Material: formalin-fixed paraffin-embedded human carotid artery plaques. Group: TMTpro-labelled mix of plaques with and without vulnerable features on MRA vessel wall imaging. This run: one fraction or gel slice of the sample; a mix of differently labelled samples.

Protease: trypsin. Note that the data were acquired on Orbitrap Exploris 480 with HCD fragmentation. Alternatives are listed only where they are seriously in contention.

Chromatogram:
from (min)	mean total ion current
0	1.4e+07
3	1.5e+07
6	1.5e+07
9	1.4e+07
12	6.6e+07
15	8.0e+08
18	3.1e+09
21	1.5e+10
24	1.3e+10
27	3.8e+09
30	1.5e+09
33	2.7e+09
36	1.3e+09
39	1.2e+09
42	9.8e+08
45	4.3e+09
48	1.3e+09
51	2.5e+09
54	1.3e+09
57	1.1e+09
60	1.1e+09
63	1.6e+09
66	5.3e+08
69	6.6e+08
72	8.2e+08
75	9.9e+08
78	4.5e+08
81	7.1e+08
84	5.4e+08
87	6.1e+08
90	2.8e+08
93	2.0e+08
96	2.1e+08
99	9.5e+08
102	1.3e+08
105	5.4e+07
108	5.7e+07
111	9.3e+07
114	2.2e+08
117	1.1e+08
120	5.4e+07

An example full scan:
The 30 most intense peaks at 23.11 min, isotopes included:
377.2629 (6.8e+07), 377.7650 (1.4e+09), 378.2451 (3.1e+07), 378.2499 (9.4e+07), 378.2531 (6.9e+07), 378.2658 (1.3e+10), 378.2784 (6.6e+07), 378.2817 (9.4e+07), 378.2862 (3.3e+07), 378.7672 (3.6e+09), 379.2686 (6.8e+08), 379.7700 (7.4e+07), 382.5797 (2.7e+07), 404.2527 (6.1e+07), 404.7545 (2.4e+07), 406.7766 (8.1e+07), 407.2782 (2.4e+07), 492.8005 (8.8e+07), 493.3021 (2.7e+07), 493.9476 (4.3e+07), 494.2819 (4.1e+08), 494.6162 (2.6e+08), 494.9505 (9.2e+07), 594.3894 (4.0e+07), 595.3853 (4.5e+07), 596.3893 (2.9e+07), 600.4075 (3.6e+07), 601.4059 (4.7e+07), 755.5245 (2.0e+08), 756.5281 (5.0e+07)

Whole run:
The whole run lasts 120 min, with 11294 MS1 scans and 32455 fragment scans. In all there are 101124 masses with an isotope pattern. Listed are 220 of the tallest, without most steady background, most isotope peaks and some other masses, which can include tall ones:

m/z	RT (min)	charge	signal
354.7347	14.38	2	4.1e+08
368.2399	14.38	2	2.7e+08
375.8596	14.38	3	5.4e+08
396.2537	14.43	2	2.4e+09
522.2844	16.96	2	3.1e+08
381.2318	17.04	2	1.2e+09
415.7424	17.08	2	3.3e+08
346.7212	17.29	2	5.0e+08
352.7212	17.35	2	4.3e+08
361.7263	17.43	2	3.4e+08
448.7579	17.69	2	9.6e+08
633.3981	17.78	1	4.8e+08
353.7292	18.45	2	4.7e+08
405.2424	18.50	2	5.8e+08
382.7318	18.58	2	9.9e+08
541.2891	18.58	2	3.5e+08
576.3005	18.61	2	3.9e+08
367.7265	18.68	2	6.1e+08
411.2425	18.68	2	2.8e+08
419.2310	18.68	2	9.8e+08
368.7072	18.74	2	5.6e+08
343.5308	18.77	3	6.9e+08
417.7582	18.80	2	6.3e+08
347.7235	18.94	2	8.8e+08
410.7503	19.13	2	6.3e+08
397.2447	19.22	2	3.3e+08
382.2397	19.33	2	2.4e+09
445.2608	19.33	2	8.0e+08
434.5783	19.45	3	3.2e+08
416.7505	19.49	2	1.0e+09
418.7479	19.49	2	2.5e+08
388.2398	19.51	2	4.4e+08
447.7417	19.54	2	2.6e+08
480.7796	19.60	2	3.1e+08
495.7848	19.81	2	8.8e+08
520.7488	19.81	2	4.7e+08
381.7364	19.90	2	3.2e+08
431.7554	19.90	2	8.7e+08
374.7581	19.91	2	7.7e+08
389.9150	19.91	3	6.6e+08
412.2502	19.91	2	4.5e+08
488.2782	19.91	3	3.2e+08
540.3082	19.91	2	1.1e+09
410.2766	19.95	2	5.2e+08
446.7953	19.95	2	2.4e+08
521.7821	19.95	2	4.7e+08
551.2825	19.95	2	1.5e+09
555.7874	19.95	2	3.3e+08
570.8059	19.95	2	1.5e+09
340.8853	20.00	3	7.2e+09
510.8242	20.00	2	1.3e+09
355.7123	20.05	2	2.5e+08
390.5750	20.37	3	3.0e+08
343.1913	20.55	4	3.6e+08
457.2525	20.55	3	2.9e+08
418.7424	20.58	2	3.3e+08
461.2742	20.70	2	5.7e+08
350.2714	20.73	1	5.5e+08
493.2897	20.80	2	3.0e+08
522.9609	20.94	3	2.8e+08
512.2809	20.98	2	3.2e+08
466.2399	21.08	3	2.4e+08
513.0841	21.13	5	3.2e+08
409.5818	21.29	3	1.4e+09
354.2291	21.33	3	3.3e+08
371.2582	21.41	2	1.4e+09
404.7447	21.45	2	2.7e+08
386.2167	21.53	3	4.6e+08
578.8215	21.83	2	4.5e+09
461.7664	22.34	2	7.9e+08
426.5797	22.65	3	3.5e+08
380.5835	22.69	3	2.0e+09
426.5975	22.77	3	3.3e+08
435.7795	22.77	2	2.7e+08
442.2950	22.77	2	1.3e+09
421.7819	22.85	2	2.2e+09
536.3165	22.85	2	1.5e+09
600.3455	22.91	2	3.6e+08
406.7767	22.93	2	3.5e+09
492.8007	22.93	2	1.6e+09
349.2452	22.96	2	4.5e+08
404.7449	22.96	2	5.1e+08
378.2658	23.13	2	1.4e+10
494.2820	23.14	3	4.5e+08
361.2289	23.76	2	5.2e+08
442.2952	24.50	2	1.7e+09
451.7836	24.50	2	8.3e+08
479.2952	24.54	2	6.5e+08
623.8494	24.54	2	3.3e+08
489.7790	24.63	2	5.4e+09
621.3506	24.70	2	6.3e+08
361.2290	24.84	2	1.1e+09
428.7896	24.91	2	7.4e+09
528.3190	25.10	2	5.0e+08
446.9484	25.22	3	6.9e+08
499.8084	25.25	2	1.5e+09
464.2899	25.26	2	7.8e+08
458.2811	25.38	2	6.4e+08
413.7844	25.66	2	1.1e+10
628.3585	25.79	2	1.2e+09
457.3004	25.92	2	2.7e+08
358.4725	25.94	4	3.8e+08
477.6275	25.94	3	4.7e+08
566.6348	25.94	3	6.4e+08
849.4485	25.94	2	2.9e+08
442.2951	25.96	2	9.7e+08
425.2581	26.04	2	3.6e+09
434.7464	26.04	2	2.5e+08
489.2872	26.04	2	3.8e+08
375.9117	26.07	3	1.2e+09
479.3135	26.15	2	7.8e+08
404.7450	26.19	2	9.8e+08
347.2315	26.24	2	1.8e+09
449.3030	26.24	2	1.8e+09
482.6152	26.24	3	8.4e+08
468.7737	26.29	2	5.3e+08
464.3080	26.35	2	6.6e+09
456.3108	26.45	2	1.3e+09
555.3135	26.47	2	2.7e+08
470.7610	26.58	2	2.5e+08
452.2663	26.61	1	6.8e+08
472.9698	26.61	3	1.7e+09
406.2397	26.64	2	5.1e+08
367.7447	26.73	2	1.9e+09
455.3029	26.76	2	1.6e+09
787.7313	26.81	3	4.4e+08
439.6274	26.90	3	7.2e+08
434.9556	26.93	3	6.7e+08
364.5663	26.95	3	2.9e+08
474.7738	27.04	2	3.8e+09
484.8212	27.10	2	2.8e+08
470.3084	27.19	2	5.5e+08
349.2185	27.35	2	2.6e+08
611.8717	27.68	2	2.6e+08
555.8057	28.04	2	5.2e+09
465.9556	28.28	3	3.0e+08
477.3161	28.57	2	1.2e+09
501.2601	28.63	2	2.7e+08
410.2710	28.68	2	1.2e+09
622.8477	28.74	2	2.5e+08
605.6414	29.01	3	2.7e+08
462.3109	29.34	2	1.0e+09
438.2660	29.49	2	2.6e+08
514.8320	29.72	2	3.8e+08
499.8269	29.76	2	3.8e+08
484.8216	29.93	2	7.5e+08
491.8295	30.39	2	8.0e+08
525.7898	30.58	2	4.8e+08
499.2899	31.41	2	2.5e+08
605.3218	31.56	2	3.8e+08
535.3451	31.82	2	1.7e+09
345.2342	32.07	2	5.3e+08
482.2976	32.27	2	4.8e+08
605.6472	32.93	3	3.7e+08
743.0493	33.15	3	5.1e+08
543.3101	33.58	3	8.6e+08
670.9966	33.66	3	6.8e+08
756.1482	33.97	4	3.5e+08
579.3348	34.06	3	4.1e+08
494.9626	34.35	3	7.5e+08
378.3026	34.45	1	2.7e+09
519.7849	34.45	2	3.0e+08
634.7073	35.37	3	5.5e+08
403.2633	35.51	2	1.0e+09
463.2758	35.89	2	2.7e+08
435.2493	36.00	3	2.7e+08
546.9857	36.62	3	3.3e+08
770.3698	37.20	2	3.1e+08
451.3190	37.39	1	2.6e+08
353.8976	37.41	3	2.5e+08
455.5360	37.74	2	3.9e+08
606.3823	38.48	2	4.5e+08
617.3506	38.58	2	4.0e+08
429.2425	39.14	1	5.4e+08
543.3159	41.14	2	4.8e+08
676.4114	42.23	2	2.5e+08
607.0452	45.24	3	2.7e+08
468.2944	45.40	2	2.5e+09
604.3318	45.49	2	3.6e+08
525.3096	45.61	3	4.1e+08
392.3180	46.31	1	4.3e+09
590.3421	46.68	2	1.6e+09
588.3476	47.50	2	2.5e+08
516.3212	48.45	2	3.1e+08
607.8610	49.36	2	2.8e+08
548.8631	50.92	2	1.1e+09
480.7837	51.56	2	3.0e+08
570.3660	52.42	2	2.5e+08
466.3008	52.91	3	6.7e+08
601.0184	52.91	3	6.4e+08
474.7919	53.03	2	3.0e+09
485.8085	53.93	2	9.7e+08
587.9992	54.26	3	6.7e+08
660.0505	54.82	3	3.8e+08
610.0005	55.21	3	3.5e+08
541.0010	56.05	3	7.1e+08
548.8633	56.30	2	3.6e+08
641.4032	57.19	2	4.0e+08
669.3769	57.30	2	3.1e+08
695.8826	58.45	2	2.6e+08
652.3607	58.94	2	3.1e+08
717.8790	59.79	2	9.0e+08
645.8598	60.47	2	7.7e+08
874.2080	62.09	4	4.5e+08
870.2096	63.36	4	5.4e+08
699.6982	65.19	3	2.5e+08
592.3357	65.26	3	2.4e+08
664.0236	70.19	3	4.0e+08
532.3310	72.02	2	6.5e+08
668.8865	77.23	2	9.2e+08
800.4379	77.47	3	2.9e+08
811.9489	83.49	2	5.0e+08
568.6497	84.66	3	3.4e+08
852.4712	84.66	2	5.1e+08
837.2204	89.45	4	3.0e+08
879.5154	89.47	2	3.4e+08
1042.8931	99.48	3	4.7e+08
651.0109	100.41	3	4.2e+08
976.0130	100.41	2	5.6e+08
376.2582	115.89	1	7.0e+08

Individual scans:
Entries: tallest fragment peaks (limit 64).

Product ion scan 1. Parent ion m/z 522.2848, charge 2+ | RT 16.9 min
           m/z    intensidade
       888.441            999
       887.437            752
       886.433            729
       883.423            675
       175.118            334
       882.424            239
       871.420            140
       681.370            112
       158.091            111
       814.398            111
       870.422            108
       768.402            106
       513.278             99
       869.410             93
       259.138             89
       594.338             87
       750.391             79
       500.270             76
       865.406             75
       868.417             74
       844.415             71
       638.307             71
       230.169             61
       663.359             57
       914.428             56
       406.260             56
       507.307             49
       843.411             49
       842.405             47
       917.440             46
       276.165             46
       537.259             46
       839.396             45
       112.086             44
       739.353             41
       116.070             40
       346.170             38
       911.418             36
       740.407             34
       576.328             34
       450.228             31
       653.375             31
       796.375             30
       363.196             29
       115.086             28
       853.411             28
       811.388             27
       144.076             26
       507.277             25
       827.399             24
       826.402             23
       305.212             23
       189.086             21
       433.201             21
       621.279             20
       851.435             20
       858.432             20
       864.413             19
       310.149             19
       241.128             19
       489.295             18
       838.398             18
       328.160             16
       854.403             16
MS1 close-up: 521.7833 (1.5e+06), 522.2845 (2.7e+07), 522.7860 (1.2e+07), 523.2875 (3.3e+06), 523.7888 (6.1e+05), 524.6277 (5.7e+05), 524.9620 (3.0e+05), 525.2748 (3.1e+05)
Candidate peptides:
* [TMTpro]-TTSSSTR [near certain]
From: Keratin, type II cytoskeletal 1 (KRT1, P04264) (or a close relative), a common contaminant
Marked peaks:
m/z 112.086: imm. R-NH3
m/z 158.091: y1-NH3
m/z 175.118: y1
m/z 259.138: y2-NH3
m/z 276.165: y2
m/z 305.212: cleaved tag
m/z 346.170: y3-NH3
m/z 363.196: y3
m/z 406.260: b1
m/z 433.201: y4-NH3
m/z 450.228: y4
m/z 489.295: b2-H2O
m/z 507.307: b2
m/z 513.278: p-H2O 2+
m/z 537.259: y5
m/z 576.328: b3-H2O
m/z 594.338: b3
m/z 621.279: y6-NH3
m/z 638.307: y6
m/z 653.375: a4
m/z 663.359: b4-H2O
m/z 681.370: b4
m/z 740.407: a5
m/z 750.391: b5-H2O
m/z 768.402: b5
m/z 851.435: b6-H2O

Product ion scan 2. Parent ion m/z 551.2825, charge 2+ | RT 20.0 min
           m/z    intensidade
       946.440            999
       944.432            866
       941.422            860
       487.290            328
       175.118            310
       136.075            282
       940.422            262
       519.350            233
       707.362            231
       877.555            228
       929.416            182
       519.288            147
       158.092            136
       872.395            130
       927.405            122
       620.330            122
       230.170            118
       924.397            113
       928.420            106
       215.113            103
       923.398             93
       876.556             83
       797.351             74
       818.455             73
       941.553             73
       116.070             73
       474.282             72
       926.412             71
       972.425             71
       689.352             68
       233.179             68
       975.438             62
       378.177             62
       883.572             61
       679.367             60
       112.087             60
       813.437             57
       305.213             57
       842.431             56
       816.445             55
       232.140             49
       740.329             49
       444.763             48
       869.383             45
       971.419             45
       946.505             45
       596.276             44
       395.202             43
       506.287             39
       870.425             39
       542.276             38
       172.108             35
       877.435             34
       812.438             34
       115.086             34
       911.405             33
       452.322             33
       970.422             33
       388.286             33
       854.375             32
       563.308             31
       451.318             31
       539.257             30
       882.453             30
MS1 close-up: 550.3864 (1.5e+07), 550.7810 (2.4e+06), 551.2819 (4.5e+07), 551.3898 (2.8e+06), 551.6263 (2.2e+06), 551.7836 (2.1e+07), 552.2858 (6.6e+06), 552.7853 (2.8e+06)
Candidate peptides:
* [TMTpro]-GGSGGSYGR [near certain]
From: Keratin, type I cytoskeletal 9 (KRT9, P35527) (or a close relative), a common contaminant
Marked peaks:
m/z 112.087: imm. R-NH3
m/z 136.075: imm. Y
m/z 158.092: y1-NH3
m/z 175.118: y1
m/z 215.113: y2-NH3
m/z 232.140: y2
m/z 305.213: cleaved tag
m/z 378.177: y3-NH3
m/z 395.202: y3
m/z 506.287: b3
m/z 539.257: y5
m/z 542.276: p-H2O 2+
m/z 563.308: b4
m/z 596.276: y6
m/z 620.330: b5
m/z 679.367: a6
m/z 689.352: b6-H2O
m/z 707.362: b6
m/z 740.329: y8
m/z 842.431: a7
m/z 870.425: b7

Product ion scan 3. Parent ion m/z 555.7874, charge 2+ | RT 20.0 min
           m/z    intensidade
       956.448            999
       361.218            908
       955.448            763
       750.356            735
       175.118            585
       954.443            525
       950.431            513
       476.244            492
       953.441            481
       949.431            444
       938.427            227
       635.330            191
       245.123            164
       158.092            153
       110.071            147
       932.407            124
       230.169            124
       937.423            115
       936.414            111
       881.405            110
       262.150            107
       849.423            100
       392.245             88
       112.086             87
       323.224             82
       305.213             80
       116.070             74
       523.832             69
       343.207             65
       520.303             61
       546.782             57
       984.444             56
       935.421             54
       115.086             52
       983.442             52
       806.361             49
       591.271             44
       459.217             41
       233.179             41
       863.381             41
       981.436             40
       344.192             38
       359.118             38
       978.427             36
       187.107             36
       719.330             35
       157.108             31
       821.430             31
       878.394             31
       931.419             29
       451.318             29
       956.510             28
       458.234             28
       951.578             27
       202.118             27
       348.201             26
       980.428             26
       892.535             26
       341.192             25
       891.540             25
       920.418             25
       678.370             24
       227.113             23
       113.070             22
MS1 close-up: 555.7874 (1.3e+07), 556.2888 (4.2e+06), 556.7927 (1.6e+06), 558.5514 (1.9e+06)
Candidate peptides:
* [TMTpro]-SQDDVSR [near certain]
From: Collagen alpha-3(VI) chain (COL6A3, P12111)
Marked peaks:
m/z 112.086: imm. R-NH3
m/z 157.108: y1-H2O
m/z 158.092: y1-NH3
m/z 175.118: y1
m/z 245.123: y2-NH3
m/z 262.150: y2
m/z 305.213: cleaved tag
m/z 343.207: y3-H2O
m/z 344.192: y3-NH3
m/z 359.118: int QDD
m/z 361.218: y3
m/z 392.245: b1
m/z 458.234: y4-H2O
m/z 459.217: y4-NH3
m/z 476.244: y4
m/z 520.303: b2
m/z 546.782: p-H2O 2+
m/z 591.271: y5
m/z 635.330: b3
m/z 719.330: y6
m/z 750.356: b4
m/z 821.430: a5
m/z 849.423: b5

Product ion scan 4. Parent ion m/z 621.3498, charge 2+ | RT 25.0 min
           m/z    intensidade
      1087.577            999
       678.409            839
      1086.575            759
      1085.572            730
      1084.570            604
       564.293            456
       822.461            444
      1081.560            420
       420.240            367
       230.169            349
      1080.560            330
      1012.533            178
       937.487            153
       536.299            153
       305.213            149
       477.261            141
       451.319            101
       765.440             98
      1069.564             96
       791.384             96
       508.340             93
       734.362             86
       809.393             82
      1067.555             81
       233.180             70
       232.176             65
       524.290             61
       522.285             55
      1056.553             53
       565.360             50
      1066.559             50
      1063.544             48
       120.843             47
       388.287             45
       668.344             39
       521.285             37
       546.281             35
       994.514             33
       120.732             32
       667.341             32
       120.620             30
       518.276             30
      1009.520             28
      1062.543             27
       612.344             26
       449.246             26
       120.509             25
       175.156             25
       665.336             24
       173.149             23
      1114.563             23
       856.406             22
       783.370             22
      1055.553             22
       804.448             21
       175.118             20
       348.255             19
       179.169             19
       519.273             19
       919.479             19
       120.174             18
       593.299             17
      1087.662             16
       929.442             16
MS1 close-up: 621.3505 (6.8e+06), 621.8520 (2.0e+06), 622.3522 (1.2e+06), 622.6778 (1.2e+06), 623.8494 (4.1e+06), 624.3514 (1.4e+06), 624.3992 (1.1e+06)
Candidate peptides:
* [TMTpro]-DGSP[Oxidation]GGK[TMTpro] [very likely]
From: Collagen alpha-1(III) chain (COL3A1, P02461)
Marked peaks:
m/z 305.213: cleaved tag
m/z 420.240: b1
m/z 451.319: y1
m/z 477.261: b2
m/z 508.340: y2
m/z 536.299: a3
m/z 546.281: b3-H2O
m/z 564.293: b3
m/z 565.360: y3
m/z 612.344: p-H2O 2+
m/z 678.409: y4
m/z 734.362: b5
m/z 765.440: y5
m/z 791.384: b6
m/z 804.448: y6-H2O
m/z 822.461: y6

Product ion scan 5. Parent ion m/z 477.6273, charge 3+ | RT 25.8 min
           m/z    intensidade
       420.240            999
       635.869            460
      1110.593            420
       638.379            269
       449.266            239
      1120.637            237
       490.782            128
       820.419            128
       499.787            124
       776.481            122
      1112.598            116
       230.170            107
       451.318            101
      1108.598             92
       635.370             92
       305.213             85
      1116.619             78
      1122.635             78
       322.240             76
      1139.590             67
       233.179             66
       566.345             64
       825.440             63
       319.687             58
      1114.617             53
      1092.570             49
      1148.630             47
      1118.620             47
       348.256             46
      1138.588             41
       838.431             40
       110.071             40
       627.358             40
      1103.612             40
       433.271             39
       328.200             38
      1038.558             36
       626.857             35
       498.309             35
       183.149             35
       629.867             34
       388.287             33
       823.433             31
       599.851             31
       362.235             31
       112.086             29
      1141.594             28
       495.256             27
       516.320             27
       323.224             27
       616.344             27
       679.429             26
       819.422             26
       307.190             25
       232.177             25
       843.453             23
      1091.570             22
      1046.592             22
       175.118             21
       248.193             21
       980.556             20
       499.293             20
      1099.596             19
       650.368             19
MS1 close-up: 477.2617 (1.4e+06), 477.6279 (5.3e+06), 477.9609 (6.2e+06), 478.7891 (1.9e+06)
Candidate peptides:
* [TMTpro]-GHRPLDK[TMTpro] [near certain]
From: Fibrinogen beta chain (FGB, P02675)
Marked peaks:
m/z 110.071: imm. H
m/z 112.086: imm. R-NH3
m/z 305.213: cleaved tag
m/z 319.687: b3-NH3 2+
m/z 328.200: b3 2+
m/z 362.235: b1
m/z 433.271: b5 2+
m/z 451.318: y1
m/z 490.782: b6 2+
m/z 499.293: b2
m/z 566.345: y2
m/z 679.429: y3
m/z 776.481: y4
m/z 980.556: b6

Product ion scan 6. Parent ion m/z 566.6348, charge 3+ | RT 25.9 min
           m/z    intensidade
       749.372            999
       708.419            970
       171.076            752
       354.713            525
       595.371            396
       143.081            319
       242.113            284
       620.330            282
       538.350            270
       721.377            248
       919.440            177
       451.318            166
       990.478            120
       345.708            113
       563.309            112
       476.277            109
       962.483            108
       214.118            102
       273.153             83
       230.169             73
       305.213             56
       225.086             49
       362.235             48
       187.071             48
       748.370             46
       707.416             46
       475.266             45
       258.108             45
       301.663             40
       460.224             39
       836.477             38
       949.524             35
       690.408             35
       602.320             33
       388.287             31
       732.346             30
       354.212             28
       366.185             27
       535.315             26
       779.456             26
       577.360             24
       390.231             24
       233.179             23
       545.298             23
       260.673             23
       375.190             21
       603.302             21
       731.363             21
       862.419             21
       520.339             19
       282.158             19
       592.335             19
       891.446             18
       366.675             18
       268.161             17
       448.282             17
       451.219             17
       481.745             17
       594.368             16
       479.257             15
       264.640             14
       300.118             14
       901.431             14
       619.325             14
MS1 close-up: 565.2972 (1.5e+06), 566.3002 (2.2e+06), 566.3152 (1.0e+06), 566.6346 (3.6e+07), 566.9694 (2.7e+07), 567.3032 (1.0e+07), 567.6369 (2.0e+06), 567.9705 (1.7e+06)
Candidate peptides:
* [TMTpro]-GNSGEP[Oxidation]GAP[Oxidation]GSK[TMTpro] [very likely]
From: Collagen alpha-1(I) chain (COL1A1, P02452)
Marked peaks:
m/z 143.081: int P[Oxidation]G-CO
m/z 171.076: int P[Oxidation]G
m/z 187.071: int GE
m/z 242.113: int P[Oxidation]GA
m/z 258.108: int P[Oxidation]GS
m/z 260.673: y2-H2O 2+
m/z 300.118: int GEP[Oxidation]
m/z 305.213: cleaved tag
m/z 345.708: y4-H2O 2+
m/z 354.713: y4 2+
m/z 362.235: b1
m/z 390.231: y5 2+
m/z 448.282: a2
m/z 451.318: y1
m/z 475.266: y7 2+
m/z 476.277: b2
m/z 520.339: y2-H2O
m/z 535.315: a3
m/z 538.350: y2
m/z 545.298: b3-H2O
m/z 563.309: b3
m/z 577.360: y3-H2O
m/z 592.335: a4
m/z 595.371: y3
m/z 602.320: b4-H2O
m/z 603.302: b4-NH3
m/z 620.330: b4
m/z 690.408: y4-H2O
m/z 708.419: y4
m/z 721.377: a5
m/z 731.363: b5-H2O
m/z 732.346: b5-NH3
m/z 749.372: b5
m/z 779.456: y5
m/z 836.477: y6
m/z 862.419: b6
m/z 891.446: a7
m/z 901.431: b7-H2O
m/z 919.440: b7
m/z 949.524: y7
m/z 962.483: a8
m/z 990.478: b8

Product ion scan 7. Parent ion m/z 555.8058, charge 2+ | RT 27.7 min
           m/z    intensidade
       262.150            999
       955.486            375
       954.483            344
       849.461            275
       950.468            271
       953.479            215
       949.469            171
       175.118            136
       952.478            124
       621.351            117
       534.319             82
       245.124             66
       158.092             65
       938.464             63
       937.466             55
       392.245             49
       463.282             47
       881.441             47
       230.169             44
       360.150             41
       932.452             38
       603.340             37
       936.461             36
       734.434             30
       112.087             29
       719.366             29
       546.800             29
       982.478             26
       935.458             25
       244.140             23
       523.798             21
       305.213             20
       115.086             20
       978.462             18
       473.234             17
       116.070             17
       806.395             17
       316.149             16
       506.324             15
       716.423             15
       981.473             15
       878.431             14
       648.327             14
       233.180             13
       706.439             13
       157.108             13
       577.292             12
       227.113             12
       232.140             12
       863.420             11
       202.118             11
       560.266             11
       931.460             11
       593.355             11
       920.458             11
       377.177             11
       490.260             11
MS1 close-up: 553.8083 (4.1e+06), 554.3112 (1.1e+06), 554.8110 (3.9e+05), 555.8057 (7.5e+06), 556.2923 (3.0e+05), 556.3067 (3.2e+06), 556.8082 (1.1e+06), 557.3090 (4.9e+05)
Candidate peptides:
* [TMTpro]-SAASLN[Deamidated]SR [near certain]
From: Serine protease 1 (PRSS1, P00760, Bos taurus), a common contaminant
Marked peaks:
m/z 112.087: imm. R-NH3
m/z 157.108: y1-H2O
m/z 158.092: y1-NH3
m/z 175.118: y1
m/z 244.140: y2-H2O
m/z 245.124: y2-NH3
m/z 262.150: y2
m/z 305.213: cleaved tag
m/z 316.149: int SLN[Deamidated]
m/z 360.150: y3-NH3
m/z 377.177: y3
m/z 392.245: b1
m/z 463.282: b2
m/z 473.234: y4-NH3
m/z 490.260: y4
m/z 506.324: a3
m/z 534.319: b3
m/z 546.800: p-H2O 2+
m/z 560.266: y5-NH3
m/z 577.292: y5
m/z 593.355: a4
m/z 603.340: b4-H2O
m/z 621.351: b4
m/z 648.327: y6
m/z 706.439: a5
m/z 716.423: b5-H2O
m/z 719.366: y7
m/z 734.434: b5
m/z 849.461: b6

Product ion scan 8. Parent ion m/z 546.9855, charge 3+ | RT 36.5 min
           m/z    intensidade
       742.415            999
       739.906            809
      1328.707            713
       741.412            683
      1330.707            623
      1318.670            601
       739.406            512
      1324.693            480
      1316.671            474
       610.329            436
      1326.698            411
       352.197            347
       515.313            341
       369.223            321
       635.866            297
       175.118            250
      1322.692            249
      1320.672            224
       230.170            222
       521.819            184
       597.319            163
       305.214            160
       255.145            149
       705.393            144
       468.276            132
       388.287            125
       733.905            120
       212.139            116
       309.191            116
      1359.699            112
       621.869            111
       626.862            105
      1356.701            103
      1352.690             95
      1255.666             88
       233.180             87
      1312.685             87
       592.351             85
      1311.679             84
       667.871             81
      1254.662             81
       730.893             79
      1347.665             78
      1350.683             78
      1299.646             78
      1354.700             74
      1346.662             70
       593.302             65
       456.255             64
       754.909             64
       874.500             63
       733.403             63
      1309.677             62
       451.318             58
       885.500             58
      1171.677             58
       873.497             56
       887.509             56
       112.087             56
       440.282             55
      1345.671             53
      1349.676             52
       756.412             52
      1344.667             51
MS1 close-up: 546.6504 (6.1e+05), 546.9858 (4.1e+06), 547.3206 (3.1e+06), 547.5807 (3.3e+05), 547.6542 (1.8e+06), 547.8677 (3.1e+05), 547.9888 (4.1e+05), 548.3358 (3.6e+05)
Candidate peptides:
* [TMTpro]-YEK[TMTpro]PGSPPR [near certain]
From: Fibronectin (FN1, P02751)
Marked peaks:
m/z 112.087: imm. R-NH3
m/z 175.118: y1
m/z 255.145: y2-NH3
m/z 305.214: cleaved tag
m/z 352.197: y3-NH3
m/z 369.223: y3
m/z 440.282: a1
m/z 456.255: y4
m/z 468.276: b1
m/z 515.313: b3 2+
m/z 521.819: y7 2+
m/z 592.351: b5 2+
m/z 593.302: y6-NH3
m/z 597.319: b2
m/z 610.329: y6
m/z 626.862: b6-H2O 2+
m/z 635.866: b6 2+
m/z 1171.677: y8

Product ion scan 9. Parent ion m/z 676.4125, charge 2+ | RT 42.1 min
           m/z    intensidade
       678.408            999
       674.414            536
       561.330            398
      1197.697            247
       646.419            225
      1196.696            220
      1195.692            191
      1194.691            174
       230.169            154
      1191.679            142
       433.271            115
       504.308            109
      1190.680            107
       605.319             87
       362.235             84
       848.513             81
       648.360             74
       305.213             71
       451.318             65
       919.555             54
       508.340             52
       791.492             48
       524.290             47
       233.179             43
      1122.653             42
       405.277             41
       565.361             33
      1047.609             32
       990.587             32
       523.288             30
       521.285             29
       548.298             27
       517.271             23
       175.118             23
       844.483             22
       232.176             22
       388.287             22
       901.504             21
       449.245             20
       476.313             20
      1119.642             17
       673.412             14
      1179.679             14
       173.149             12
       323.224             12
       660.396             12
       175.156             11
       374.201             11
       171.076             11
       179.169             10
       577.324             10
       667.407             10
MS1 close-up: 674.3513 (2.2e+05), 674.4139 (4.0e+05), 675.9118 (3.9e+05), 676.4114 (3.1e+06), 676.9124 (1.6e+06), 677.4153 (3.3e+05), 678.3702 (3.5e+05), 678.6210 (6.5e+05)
Candidate peptides:
* [TMTpro]-GAAGIP[Oxidation]GGK[TMTpro] [very likely]
From: Collagen alpha-2(I) chain (COL1A2, P08123)
Marked peaks:
m/z 171.076: int P[Oxidation]G
m/z 305.213: cleaved tag
m/z 362.235: b1
m/z 405.277: a2
m/z 433.271: b2
m/z 451.318: y1
m/z 476.313: a3
m/z 504.308: b3
m/z 508.340: y2
m/z 561.330: b4
m/z 565.361: y3
m/z 646.419: a5
m/z 660.396: y4-H2O
m/z 667.407: p-H2O 2+
m/z 674.414: b5
m/z 678.408: y4
m/z 791.492: y5
m/z 844.483: b7
m/z 848.513: y6
m/z 901.504: b8
m/z 919.555: y7
m/z 990.587: y8

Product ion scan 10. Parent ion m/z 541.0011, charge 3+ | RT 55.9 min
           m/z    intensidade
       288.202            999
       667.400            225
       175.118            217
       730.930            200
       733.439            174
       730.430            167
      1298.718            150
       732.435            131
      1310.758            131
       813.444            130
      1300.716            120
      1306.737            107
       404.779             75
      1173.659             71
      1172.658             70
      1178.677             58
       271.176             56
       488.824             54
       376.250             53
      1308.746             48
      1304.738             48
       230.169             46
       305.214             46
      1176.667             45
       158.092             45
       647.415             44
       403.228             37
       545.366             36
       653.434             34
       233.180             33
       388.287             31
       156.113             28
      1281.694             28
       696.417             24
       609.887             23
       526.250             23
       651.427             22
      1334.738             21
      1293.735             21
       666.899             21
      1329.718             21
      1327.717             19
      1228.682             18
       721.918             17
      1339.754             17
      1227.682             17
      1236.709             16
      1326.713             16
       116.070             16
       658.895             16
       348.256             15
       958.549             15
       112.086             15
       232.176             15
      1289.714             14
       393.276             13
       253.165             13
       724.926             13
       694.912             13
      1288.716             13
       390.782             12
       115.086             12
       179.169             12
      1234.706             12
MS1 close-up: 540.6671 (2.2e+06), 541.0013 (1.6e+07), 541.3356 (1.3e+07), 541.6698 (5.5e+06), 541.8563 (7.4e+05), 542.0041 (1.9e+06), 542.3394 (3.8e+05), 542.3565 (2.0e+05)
Candidate peptides:
* [TMTpro]-AK[TMTpro]PALEDLR [near certain]
From: Apolipoprotein A-I (APOA1, P02647)
Marked peaks:
m/z 112.086: imm. R-NH3
m/z 158.092: y1-NH3
m/z 175.118: y1
m/z 271.176: y2-NH3
m/z 288.202: y2
m/z 305.214: cleaved tag
m/z 348.256: a1
m/z 376.250: b1
m/z 403.228: y3
m/z 404.779: b2 2+
m/z 488.824: b4 2+
m/z 526.250: int PALED
m/z 545.366: b5 2+
m/z 609.887: b6 2+
m/z 667.400: b7 2+
m/z 813.444: y7

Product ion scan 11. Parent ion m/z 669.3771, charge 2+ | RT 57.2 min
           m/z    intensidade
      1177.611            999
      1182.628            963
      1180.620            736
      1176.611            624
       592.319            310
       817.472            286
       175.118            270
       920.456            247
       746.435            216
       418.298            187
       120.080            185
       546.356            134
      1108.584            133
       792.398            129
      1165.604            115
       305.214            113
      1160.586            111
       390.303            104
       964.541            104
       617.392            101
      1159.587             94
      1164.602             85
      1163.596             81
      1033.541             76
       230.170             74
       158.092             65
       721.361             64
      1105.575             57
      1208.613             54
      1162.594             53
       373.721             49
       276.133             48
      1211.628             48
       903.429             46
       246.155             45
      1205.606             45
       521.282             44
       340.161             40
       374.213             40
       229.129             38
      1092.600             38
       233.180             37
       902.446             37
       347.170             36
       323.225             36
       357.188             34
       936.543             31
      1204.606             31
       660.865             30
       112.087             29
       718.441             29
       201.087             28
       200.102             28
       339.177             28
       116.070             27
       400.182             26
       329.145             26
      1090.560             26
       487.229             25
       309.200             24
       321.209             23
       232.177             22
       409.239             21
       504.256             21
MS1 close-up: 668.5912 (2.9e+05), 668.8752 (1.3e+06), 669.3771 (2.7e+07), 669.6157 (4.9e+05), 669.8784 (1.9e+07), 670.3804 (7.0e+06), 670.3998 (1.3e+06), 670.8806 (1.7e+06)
Candidate peptides:
* [TMTpro]-LQAEAFQAR [near certain]
From: Apolipoprotein E (APOE, P02649)
Marked peaks:
m/z 112.087: imm. R-NH3
m/z 120.080: imm. F
m/z 158.092: y1-NH3
m/z 175.118: y1
m/z 229.129: y2-NH3
m/z 246.155: y2
m/z 305.214: cleaved tag
m/z 329.145: int QAE
m/z 347.170: int AFQ
m/z 357.188: y3-NH3
m/z 374.213: y3
m/z 390.303: a1
m/z 400.182: int QAEA
m/z 418.298: b1
m/z 504.256: y4-NH3
m/z 521.282: y4
m/z 546.356: b2
m/z 592.319: y5
m/z 617.392: b3
m/z 660.865: p-NH3 2+
m/z 718.441: a4
m/z 721.361: y6
m/z 746.435: b4
m/z 792.398: y7
m/z 817.472: b5
m/z 902.446: y8-H2O
m/z 903.429: y8-NH3
m/z 920.456: y8
m/z 936.543: a6
m/z 964.541: b6
m/z 1092.600: b7

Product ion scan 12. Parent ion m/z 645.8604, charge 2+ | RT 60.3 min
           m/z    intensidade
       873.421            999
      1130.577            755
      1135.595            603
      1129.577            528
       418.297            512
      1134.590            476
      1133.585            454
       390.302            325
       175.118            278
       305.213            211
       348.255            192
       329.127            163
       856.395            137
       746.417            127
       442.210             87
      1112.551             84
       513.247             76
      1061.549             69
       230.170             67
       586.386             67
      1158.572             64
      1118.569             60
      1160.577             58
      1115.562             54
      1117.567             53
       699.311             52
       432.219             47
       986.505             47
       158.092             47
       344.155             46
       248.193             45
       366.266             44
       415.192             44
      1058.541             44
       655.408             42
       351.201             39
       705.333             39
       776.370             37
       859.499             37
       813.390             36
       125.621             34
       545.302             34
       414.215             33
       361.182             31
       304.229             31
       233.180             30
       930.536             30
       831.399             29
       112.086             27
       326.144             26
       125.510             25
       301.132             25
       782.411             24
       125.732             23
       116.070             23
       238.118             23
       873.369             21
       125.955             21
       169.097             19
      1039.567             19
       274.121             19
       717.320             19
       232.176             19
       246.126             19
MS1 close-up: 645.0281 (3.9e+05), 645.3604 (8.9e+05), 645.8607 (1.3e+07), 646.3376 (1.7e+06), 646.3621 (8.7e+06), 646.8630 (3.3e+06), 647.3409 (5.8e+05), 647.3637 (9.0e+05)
Candidate peptides:
* [TMTpro]-IPAC[Carbamidomethyl]IAGER [near certain]
From: Neutrophil defensin 1 (DEFA1, P59665) (or a close relative)
Marked peaks:
m/z 112.086: imm. R-NH3
m/z 158.092: y1-NH3
m/z 175.118: y1
m/z 305.213: cleaved tag
m/z 329.127: int PAC[Carbamidomethyl]
m/z 344.155: y3-NH3
m/z 361.182: y3
m/z 390.302: a1
m/z 415.192: y4-NH3
m/z 418.297: b1
m/z 432.219: y4
m/z 442.210: int PAC[Carbamidomethyl]I
m/z 513.247: int PAC[Carbamidomethyl]IA
m/z 545.302: y5
m/z 586.386: b3
m/z 705.333: y6
m/z 746.417: b4
m/z 776.370: y7
m/z 856.395: y8-NH3
m/z 859.499: b5
m/z 873.421: y8
m/z 930.536: b6

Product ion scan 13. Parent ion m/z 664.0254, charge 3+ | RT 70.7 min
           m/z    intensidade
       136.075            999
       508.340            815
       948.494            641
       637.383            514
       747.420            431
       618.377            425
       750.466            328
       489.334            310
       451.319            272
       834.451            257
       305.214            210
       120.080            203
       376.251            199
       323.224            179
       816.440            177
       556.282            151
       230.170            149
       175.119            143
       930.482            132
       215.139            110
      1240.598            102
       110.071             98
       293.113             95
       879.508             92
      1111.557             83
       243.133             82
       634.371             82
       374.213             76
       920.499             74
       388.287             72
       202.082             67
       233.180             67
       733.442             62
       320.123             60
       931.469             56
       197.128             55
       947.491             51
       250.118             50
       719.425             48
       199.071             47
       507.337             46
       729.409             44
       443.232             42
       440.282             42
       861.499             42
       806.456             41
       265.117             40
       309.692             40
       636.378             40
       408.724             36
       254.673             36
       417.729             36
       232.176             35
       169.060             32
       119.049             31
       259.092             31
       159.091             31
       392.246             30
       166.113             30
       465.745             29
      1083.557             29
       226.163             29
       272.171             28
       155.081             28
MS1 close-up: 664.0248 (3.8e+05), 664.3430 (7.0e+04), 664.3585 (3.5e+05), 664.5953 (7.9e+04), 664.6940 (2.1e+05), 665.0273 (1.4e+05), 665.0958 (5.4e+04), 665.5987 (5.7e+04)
Candidate peptides:
* [TMTpro]-ALEESNYELEGK[TMTpro] [near certain]
From: Keratin, type I cytoskeletal 10 (KRT10, P13645) (or a close relative), a common contaminant
Marked peaks:
m/z 136.075: imm. Y
m/z 202.082: int SN
m/z 215.139: int LE-CO
m/z 226.163: y1 2+
m/z 243.133: int LE
m/z 254.673: y2 2+
m/z 259.092: int EE
m/z 265.117: int YE-CO
m/z 293.113: int YE
m/z 305.214: cleaved tag
m/z 376.251: b1
m/z 451.319: y1
m/z 489.334: b2
m/z 508.340: y2
m/z 618.377: b3
m/z 637.383: y3
m/z 719.425: a4
m/z 729.409: b4-H2O
m/z 733.442: y4-NH3
m/z 747.420: b4
m/z 750.466: y4
m/z 806.456: a5
m/z 816.440: b5-H2O
m/z 834.451: b5
m/z 861.499: y5-H2O
m/z 879.508: y5
m/z 920.499: a6
m/z 930.482: b6-H2O
m/z 931.469: b6-NH3
m/z 948.494: b6
m/z 1083.557: a7
m/z 1111.557: b7
m/z 1240.598: b8

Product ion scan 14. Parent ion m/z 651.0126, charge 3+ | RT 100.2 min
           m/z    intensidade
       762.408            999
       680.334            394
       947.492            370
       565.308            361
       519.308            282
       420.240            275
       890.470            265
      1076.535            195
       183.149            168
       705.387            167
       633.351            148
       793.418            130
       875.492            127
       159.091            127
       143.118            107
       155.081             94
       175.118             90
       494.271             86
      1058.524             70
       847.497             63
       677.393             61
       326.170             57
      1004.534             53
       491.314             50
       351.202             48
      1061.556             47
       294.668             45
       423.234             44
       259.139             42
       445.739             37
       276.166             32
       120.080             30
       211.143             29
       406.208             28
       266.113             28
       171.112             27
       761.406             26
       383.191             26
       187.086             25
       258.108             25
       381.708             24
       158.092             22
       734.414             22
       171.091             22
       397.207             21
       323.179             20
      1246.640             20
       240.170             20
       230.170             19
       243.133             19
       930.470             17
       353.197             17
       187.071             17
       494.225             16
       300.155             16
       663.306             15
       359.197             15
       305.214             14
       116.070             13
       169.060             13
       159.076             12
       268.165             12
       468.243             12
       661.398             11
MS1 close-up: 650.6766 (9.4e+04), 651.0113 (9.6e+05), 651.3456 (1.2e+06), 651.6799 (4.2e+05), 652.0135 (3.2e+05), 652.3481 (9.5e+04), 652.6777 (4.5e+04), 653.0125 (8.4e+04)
Candidate peptides:
* [TMTpro]-DVWGIEGPIDAAFTR [near certain]
From: Vitronectin (VTN, P04004)
Marked peaks:
m/z 120.080: imm. F
m/z 143.118: int GI-CO
m/z 155.081: int GP
m/z 158.092: y1-NH3
m/z 159.076: int EG-CO
m/z 159.091: imm. W
m/z 169.060: int EG-H2O
m/z 171.112: int GI
m/z 175.118: y1
m/z 183.149: int PI-CO
m/z 187.071: int EG
m/z 211.143: int PI
m/z 243.133: int IE
m/z 258.108: int DAA
m/z 259.139: y2-NH3
m/z 268.165: int GPI
m/z 276.166: y2
m/z 300.155: int GIE
m/z 305.214: cleaved tag
m/z 326.170: int PID
m/z 383.191: int GPID
m/z 397.207: int IEGP
m/z 406.208: y3-NH3
m/z 420.240: b1
m/z 423.234: y3
m/z 445.739: y8 2+
m/z 468.243: int PIDAA
m/z 491.314: a2
m/z 494.271: y4
m/z 519.308: b2
m/z 565.308: y5
m/z 663.306: y6-NH3
m/z 677.393: a3
m/z 680.334: y6
m/z 705.387: b3
m/z 734.414: a4
m/z 762.408: b4
m/z 793.418: y7
m/z 847.497: a5
m/z 875.492: b5
m/z 890.470: y8
m/z 930.470: y9-NH3
m/z 947.492: y9
m/z 1004.534: b6
m/z 1058.524: y10-H2O
m/z 1061.556: b7
m/z 1076.535: y10
m/z 1246.640: y12

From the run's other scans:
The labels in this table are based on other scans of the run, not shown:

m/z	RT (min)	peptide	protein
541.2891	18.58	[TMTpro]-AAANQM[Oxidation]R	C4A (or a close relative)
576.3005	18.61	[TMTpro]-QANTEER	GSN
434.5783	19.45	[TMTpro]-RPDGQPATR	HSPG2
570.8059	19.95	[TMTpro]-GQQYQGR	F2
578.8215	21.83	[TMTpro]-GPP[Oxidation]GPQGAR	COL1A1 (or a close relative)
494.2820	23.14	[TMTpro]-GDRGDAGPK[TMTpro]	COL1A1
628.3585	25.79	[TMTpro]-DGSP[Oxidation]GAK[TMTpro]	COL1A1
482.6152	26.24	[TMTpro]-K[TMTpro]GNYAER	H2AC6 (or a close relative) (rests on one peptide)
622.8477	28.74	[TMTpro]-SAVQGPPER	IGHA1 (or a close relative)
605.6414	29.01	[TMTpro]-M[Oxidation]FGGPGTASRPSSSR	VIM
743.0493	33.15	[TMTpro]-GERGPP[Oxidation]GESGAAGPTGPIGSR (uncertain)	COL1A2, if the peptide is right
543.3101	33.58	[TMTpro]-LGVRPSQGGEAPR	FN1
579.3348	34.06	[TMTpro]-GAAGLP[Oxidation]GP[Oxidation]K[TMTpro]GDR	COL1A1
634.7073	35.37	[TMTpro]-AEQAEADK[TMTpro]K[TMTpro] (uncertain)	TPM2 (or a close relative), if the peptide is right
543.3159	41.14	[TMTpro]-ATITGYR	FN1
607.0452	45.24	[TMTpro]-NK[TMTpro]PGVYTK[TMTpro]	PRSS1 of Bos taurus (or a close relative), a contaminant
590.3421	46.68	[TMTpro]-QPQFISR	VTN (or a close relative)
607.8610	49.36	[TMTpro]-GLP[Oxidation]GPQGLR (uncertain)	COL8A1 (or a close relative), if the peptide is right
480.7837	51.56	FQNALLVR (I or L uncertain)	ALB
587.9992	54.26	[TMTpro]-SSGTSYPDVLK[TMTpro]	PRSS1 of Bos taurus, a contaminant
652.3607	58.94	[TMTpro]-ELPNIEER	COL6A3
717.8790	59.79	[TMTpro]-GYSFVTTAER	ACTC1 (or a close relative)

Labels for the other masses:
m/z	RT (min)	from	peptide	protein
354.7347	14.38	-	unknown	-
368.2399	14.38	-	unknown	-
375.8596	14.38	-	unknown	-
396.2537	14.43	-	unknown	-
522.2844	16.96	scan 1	[TMTpro]-TTSSSTR	KRT1 (or a close relative), a contaminant
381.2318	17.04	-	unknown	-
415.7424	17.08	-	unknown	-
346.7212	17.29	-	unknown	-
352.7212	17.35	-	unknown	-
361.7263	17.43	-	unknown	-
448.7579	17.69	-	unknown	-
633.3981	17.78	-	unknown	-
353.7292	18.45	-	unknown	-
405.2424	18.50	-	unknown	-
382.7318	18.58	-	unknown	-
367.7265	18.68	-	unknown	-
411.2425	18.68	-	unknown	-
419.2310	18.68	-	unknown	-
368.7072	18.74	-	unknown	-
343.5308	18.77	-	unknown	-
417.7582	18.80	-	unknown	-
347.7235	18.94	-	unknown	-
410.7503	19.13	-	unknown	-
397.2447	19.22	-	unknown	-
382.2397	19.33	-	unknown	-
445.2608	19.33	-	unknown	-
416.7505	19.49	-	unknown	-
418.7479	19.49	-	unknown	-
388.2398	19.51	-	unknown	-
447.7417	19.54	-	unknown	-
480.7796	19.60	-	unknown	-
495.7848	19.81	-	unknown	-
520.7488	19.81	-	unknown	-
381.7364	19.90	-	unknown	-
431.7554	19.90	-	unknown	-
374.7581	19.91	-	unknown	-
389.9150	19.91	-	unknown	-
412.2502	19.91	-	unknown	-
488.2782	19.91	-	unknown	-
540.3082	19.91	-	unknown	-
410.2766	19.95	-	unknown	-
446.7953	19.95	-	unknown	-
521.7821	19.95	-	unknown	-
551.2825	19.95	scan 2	[TMTpro]-GGSGGSYGR	KRT9 (or a close relative), a contaminant
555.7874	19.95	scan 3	[TMTpro]-SQDDVSR	COL6A3
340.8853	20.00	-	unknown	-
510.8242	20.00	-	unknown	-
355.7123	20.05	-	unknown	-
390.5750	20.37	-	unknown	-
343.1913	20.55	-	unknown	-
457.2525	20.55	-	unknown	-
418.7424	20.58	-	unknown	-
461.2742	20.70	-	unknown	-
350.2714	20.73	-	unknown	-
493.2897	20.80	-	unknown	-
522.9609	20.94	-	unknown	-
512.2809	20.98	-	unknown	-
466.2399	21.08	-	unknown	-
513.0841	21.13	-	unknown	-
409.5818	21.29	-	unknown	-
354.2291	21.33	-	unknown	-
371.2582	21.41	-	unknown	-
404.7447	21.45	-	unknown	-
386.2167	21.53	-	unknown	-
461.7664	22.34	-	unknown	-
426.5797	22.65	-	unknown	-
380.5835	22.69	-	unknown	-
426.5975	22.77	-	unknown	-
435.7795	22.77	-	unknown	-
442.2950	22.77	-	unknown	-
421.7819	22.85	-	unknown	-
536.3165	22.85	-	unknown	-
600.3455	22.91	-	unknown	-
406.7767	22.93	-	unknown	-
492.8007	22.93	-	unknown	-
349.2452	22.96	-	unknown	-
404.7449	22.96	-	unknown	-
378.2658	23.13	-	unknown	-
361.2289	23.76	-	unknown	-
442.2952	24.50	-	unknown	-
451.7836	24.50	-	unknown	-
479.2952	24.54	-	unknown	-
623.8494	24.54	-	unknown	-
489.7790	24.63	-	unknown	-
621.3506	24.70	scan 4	[TMTpro]-DGSP[Oxidation]GGK[TMTpro]	COL3A1
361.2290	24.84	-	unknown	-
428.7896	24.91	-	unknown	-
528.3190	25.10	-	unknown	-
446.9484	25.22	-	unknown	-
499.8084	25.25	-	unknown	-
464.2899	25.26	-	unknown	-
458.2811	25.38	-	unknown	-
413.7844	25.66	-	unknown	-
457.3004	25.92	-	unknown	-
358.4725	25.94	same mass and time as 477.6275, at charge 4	[TMTpro]-GHRPLDK[TMTpro]	FGB
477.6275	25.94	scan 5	[TMTpro]-GHRPLDK[TMTpro]	FGB
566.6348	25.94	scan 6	[TMTpro]-GNSGEP[Oxidation]GAP[Oxidation]GSK[TMTpro]	COL1A1
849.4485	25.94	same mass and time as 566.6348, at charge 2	[TMTpro]-GNSGEP[Oxidation]GAP[Oxidation]GSK[TMTpro]	COL1A1
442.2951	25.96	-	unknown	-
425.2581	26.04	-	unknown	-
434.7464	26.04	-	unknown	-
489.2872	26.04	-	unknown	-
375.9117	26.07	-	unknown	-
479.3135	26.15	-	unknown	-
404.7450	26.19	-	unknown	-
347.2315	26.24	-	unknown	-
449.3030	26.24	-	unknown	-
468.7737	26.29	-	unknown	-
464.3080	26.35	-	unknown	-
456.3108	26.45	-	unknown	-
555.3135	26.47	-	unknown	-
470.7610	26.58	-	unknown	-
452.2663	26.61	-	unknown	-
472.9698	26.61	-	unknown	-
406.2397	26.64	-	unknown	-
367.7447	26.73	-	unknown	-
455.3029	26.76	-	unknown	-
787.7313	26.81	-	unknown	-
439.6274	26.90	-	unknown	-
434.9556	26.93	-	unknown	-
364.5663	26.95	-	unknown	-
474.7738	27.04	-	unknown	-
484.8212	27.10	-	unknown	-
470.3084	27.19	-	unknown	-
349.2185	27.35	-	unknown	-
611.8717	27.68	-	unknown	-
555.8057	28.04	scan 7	[TMTpro]-SAASLN[Deamidated]SR	PRSS1 of Bos taurus, a contaminant
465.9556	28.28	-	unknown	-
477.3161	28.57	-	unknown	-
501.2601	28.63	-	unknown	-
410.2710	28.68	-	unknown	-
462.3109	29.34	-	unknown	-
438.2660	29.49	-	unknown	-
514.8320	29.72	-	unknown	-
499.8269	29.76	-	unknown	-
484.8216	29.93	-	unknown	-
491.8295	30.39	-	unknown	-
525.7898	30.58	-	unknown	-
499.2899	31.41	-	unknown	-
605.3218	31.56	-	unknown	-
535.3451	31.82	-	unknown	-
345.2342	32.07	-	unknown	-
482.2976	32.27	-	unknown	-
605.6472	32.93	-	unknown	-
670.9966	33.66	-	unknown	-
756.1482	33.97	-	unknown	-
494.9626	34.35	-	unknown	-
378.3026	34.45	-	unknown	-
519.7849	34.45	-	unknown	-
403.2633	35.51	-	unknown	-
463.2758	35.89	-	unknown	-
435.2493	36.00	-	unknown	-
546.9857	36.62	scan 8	[TMTpro]-YEK[TMTpro]PGSPPR	FN1
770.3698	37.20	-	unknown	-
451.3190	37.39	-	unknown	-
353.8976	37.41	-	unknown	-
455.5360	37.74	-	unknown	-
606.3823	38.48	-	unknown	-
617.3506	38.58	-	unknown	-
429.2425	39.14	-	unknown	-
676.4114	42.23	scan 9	[TMTpro]-GAAGIP[Oxidation]GGK[TMTpro]	COL1A2
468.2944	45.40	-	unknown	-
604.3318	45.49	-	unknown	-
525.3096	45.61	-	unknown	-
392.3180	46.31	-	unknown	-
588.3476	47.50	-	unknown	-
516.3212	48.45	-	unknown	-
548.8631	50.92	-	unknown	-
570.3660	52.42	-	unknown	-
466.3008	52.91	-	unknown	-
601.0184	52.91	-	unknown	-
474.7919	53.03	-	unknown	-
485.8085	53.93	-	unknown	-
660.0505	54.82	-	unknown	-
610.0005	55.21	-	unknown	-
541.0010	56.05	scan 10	[TMTpro]-AK[TMTpro]PALEDLR	APOA1
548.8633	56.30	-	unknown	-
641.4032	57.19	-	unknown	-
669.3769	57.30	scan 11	[TMTpro]-LQAEAFQAR	APOE
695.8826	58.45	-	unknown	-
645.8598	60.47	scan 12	[TMTpro]-IPAC[Carbamidomethyl]IAGER	DEFA1 (or a close relative)
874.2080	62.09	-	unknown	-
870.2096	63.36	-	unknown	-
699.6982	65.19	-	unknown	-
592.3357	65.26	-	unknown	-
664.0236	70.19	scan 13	[TMTpro]-ALEESNYELEGK[TMTpro]	KRT10 (or a close relative), a contaminant
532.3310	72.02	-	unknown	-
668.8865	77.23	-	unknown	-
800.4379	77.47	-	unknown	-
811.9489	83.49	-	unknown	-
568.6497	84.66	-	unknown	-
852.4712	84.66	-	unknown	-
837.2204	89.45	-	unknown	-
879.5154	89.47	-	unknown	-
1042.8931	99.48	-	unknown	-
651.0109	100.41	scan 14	[TMTpro]-DVWGIEGPIDAAFTR	VTN
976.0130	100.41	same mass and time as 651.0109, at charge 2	[TMTpro]-DVWGIEGPIDAAFTR	VTN
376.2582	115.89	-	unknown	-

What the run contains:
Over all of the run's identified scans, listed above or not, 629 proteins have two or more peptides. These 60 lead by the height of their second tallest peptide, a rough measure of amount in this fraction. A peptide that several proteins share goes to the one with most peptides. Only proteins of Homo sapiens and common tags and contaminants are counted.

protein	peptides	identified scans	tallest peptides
Collagen alpha-1(I) chain (COL1A1, P02452)	44	81	4.5e+09 1.2e+09 6.4e+08
Serine protease 1 (PRSS1, P00760, Bos taurus), a common contaminant	23	74	5.2e+09 6.7e+08 2.7e+08
Fibronectin (FN1, P02751)	56	92	8.6e+08 4.8e+08 3.3e+08
Vitronectin (VTN, P04004)	16	38	1.6e+09 4.2e+08 9.0e+06
Collagen alpha-3(VI) chain (COL6A3, P12111)	79	114	3.3e+08 3.1e+08 1.9e+08
Keratin, type II cytoskeletal 1 (KRT1, P04264), a common contaminant	43	60	1.4e+09 3.1e+08 1.4e+08
Actin, cytoplasmic 1 (ACTB, P60709) (or a close relative)	26	45	1.7e+09 2.6e+08 7.9e+07
Collagen alpha-2(I) chain (COL1A2, P08123)	33	43	5.1e+08 2.5e+08 1.2e+08
Collagen alpha-1(III) chain (COL3A1, P02461)	31	59	6.3e+08 2.1e+08 1.3e+08
Albumin (ALB, P02768)	53	85	3.0e+08 1.7e+08 1.5e+08
Neutrophil defensin 1 (DEFA1, P59665) (or a close relative)	4	8	7.7e+08 1.7e+08 1.4e+07
Vimentin (VIM, P08670)	37	53	2.7e+08 1.6e+08 4.6e+07
Filamin-A (FLNA, P21333)	54	78	1.6e+08 1.5e+08 1.3e+08
Prothrombin (F2, P00734)	22	31	1.5e+09 1.3e+08 2.5e+07
Glyceraldehyde-3-phosphate dehydrogenase (GAPDH, P04406)	13	21	1.5e+08 1.2e+08 1.1e+08
Gelsolin (GSN, P06396)	18	20	3.9e+08 1.2e+08 5.0e+07
Transgelin (TAGLN, Q01995)	18	31	1.7e+08 1.1e+08 2.5e+07
Basement membrane-specific heparan sulfate proteoglycan core protein (HSPG2, P98160)	38	47	3.2e+08 1.0e+08 2.9e+07
Keratin, type I cytoskeletal 10 (KRT10, P13645), a common contaminant	23	28	4.0e+08 9.9e+07 3.5e+07
Apolipoprotein E (APOE, P02649)	16	25	3.1e+08 8.8e+07 2.8e+07
Fibrinogen alpha chain (FGA, P02671)	35	67	1.1e+08 7.9e+07 7.1e+07
Fibrinogen gamma chain (FGG, P02679)	27	50	1.8e+08 7.6e+07 2.3e+07
Transgelin-2 (TAGLN2, P37802)	12	19	8.1e+07 7.6e+07 1.1e+07
Keratin, type I cytoskeletal 9 (KRT9, P35527), a common contaminant	18	32	1.5e+09 7.4e+07 2.2e+07
Myosin-9 (MYH9, P35579)	32	38	6.6e+07 6.2e+07 3.3e+07
Apolipoprotein B-100 (APOB, P04114)	74	109	8.6e+07 6.1e+07 5.4e+07
Prelamin-A/C (LMNA, P02545)	17	21	1.6e+08 5.6e+07 4.9e+07
Tropomyosin beta chain (TPM2, P07951)	20	31	5.5e+08 5.4e+07 4.9e+07
Myosin-10 (MYH10, P35580)	52	64	8.9e+07 5.2e+07 3.3e+07
Complement C4-A (C4A, P0C0L4)	23	24	3.5e+08 5.1e+07 2.1e+07
Keratin, type II cytoskeletal 2 epidermal (KRT2, P35908), a common contaminant	26	34	5.1e+07 4.6e+07 1.9e+07
Hemoglobin subunit beta (HBB, P68871)	14	25	2.2e+08 4.3e+07 8.0e+06
Alpha-actinin-1 (ACTN1, P12814)	16	21	1.6e+08 4.3e+07 1.8e+07
Complement C3 (C3, P01024)	56	75	8.0e+07 4.1e+07 3.2e+07
Myosin-11 (MYH11, P35749)	36	45	1.9e+08 4.1e+07 2.2e+07
Collagen alpha-1(XII) chain (COL12A1, Q99715)	22	27	4.4e+07 3.9e+07 2.1e+07
Serotransferrin (TF, P02787)	15	22	7.4e+07 3.7e+07 3.5e+07
Complement C5 (C5, P01031)	13	15	4.3e+07 3.7e+07 1.7e+07
Plasminogen (PLG, P00747)	9	10	4.1e+07 3.6e+07 4.6e+06
Ribosome-binding protein 1 (RRBP1, Q9P2E9)	9	9	4.9e+07 3.6e+07 1.4e+07
Fibrinogen beta chain (FGB, P02675)	22	35	4.7e+08 3.4e+07 2.0e+07
Apolipoprotein A-I (APOA1, P02647)	20	26	7.1e+08 3.4e+07 1.9e+07
Keratin, type II cytoskeletal 6A (KRT6A, P02538), a common contaminant	10	10	4.7e+07 3.3e+07 3.0e+07
Plasma protease C1 inhibitor (SERPING1, P05155)	5	7	4.1e+07 3.3e+07 1.4e+06
Annexin A1 (ANXA1, P04083)	9	17	4.4e+07 3.2e+07 8.2e+06
Calponin-1 (CNN1, P51911)	10	15	7.2e+07 3.1e+07 3.0e+07
Transforming growth factor-beta-induced protein ig-h3 (TGFBI, Q15582)	10	11	5.5e+07 2.4e+07 8.3e+06
Inter-alpha-trypsin inhibitor heavy chain H4 (ITIH4, Q14624)	6	9	7.2e+07 2.4e+07 1.7e+07
Alpha-2-HS-glycoprotein (AHSG, P02765)	6	10	3.1e+07 2.2e+07 2.6e+06
Complement component C6 (C6, P13671)	6	6	5.1e+07 2.2e+07 2.4e+06
Lumican (LUM, P51884)	7	7	4.7e+07 2.1e+07 1.2e+07
Plectin (PLEC, Q15149)	31	34	3.1e+07 2.0e+07 1.5e+07
Moesin (MSN, P26038)	15	21	3.5e+07 2.0e+07 1.4e+07
Tenascin (TNC, P24821)	11	12	1.0e+08 2.0e+07 1.5e+07
Alpha-2-macroglobulin (A2M, P01023)	27	35	1.1e+08 1.9e+07 9.4e+06
Pyruvate kinase PKM (PKM, P14618)	11	15	4.7e+07 1.9e+07 9.9e+06
Apolipoprotein A-IV (APOA4, P06727)	9	10	6.4e+07 1.9e+07 2.4e+06
EGF-containing fibulin-like extracellular matrix protein 1 (EFEMP1, Q12805)	6	7	2.4e+07 1.9e+07 1.3e+07
14-3-3 protein zeta/delta (YWHAZ, P63104)	9	13	1.9e+07 1.8e+07 1.5e+07
Immunoglobulin heavy constant mu (IGHM, P01871)	19	26	9.5e+07 1.7e+07 6.3e+06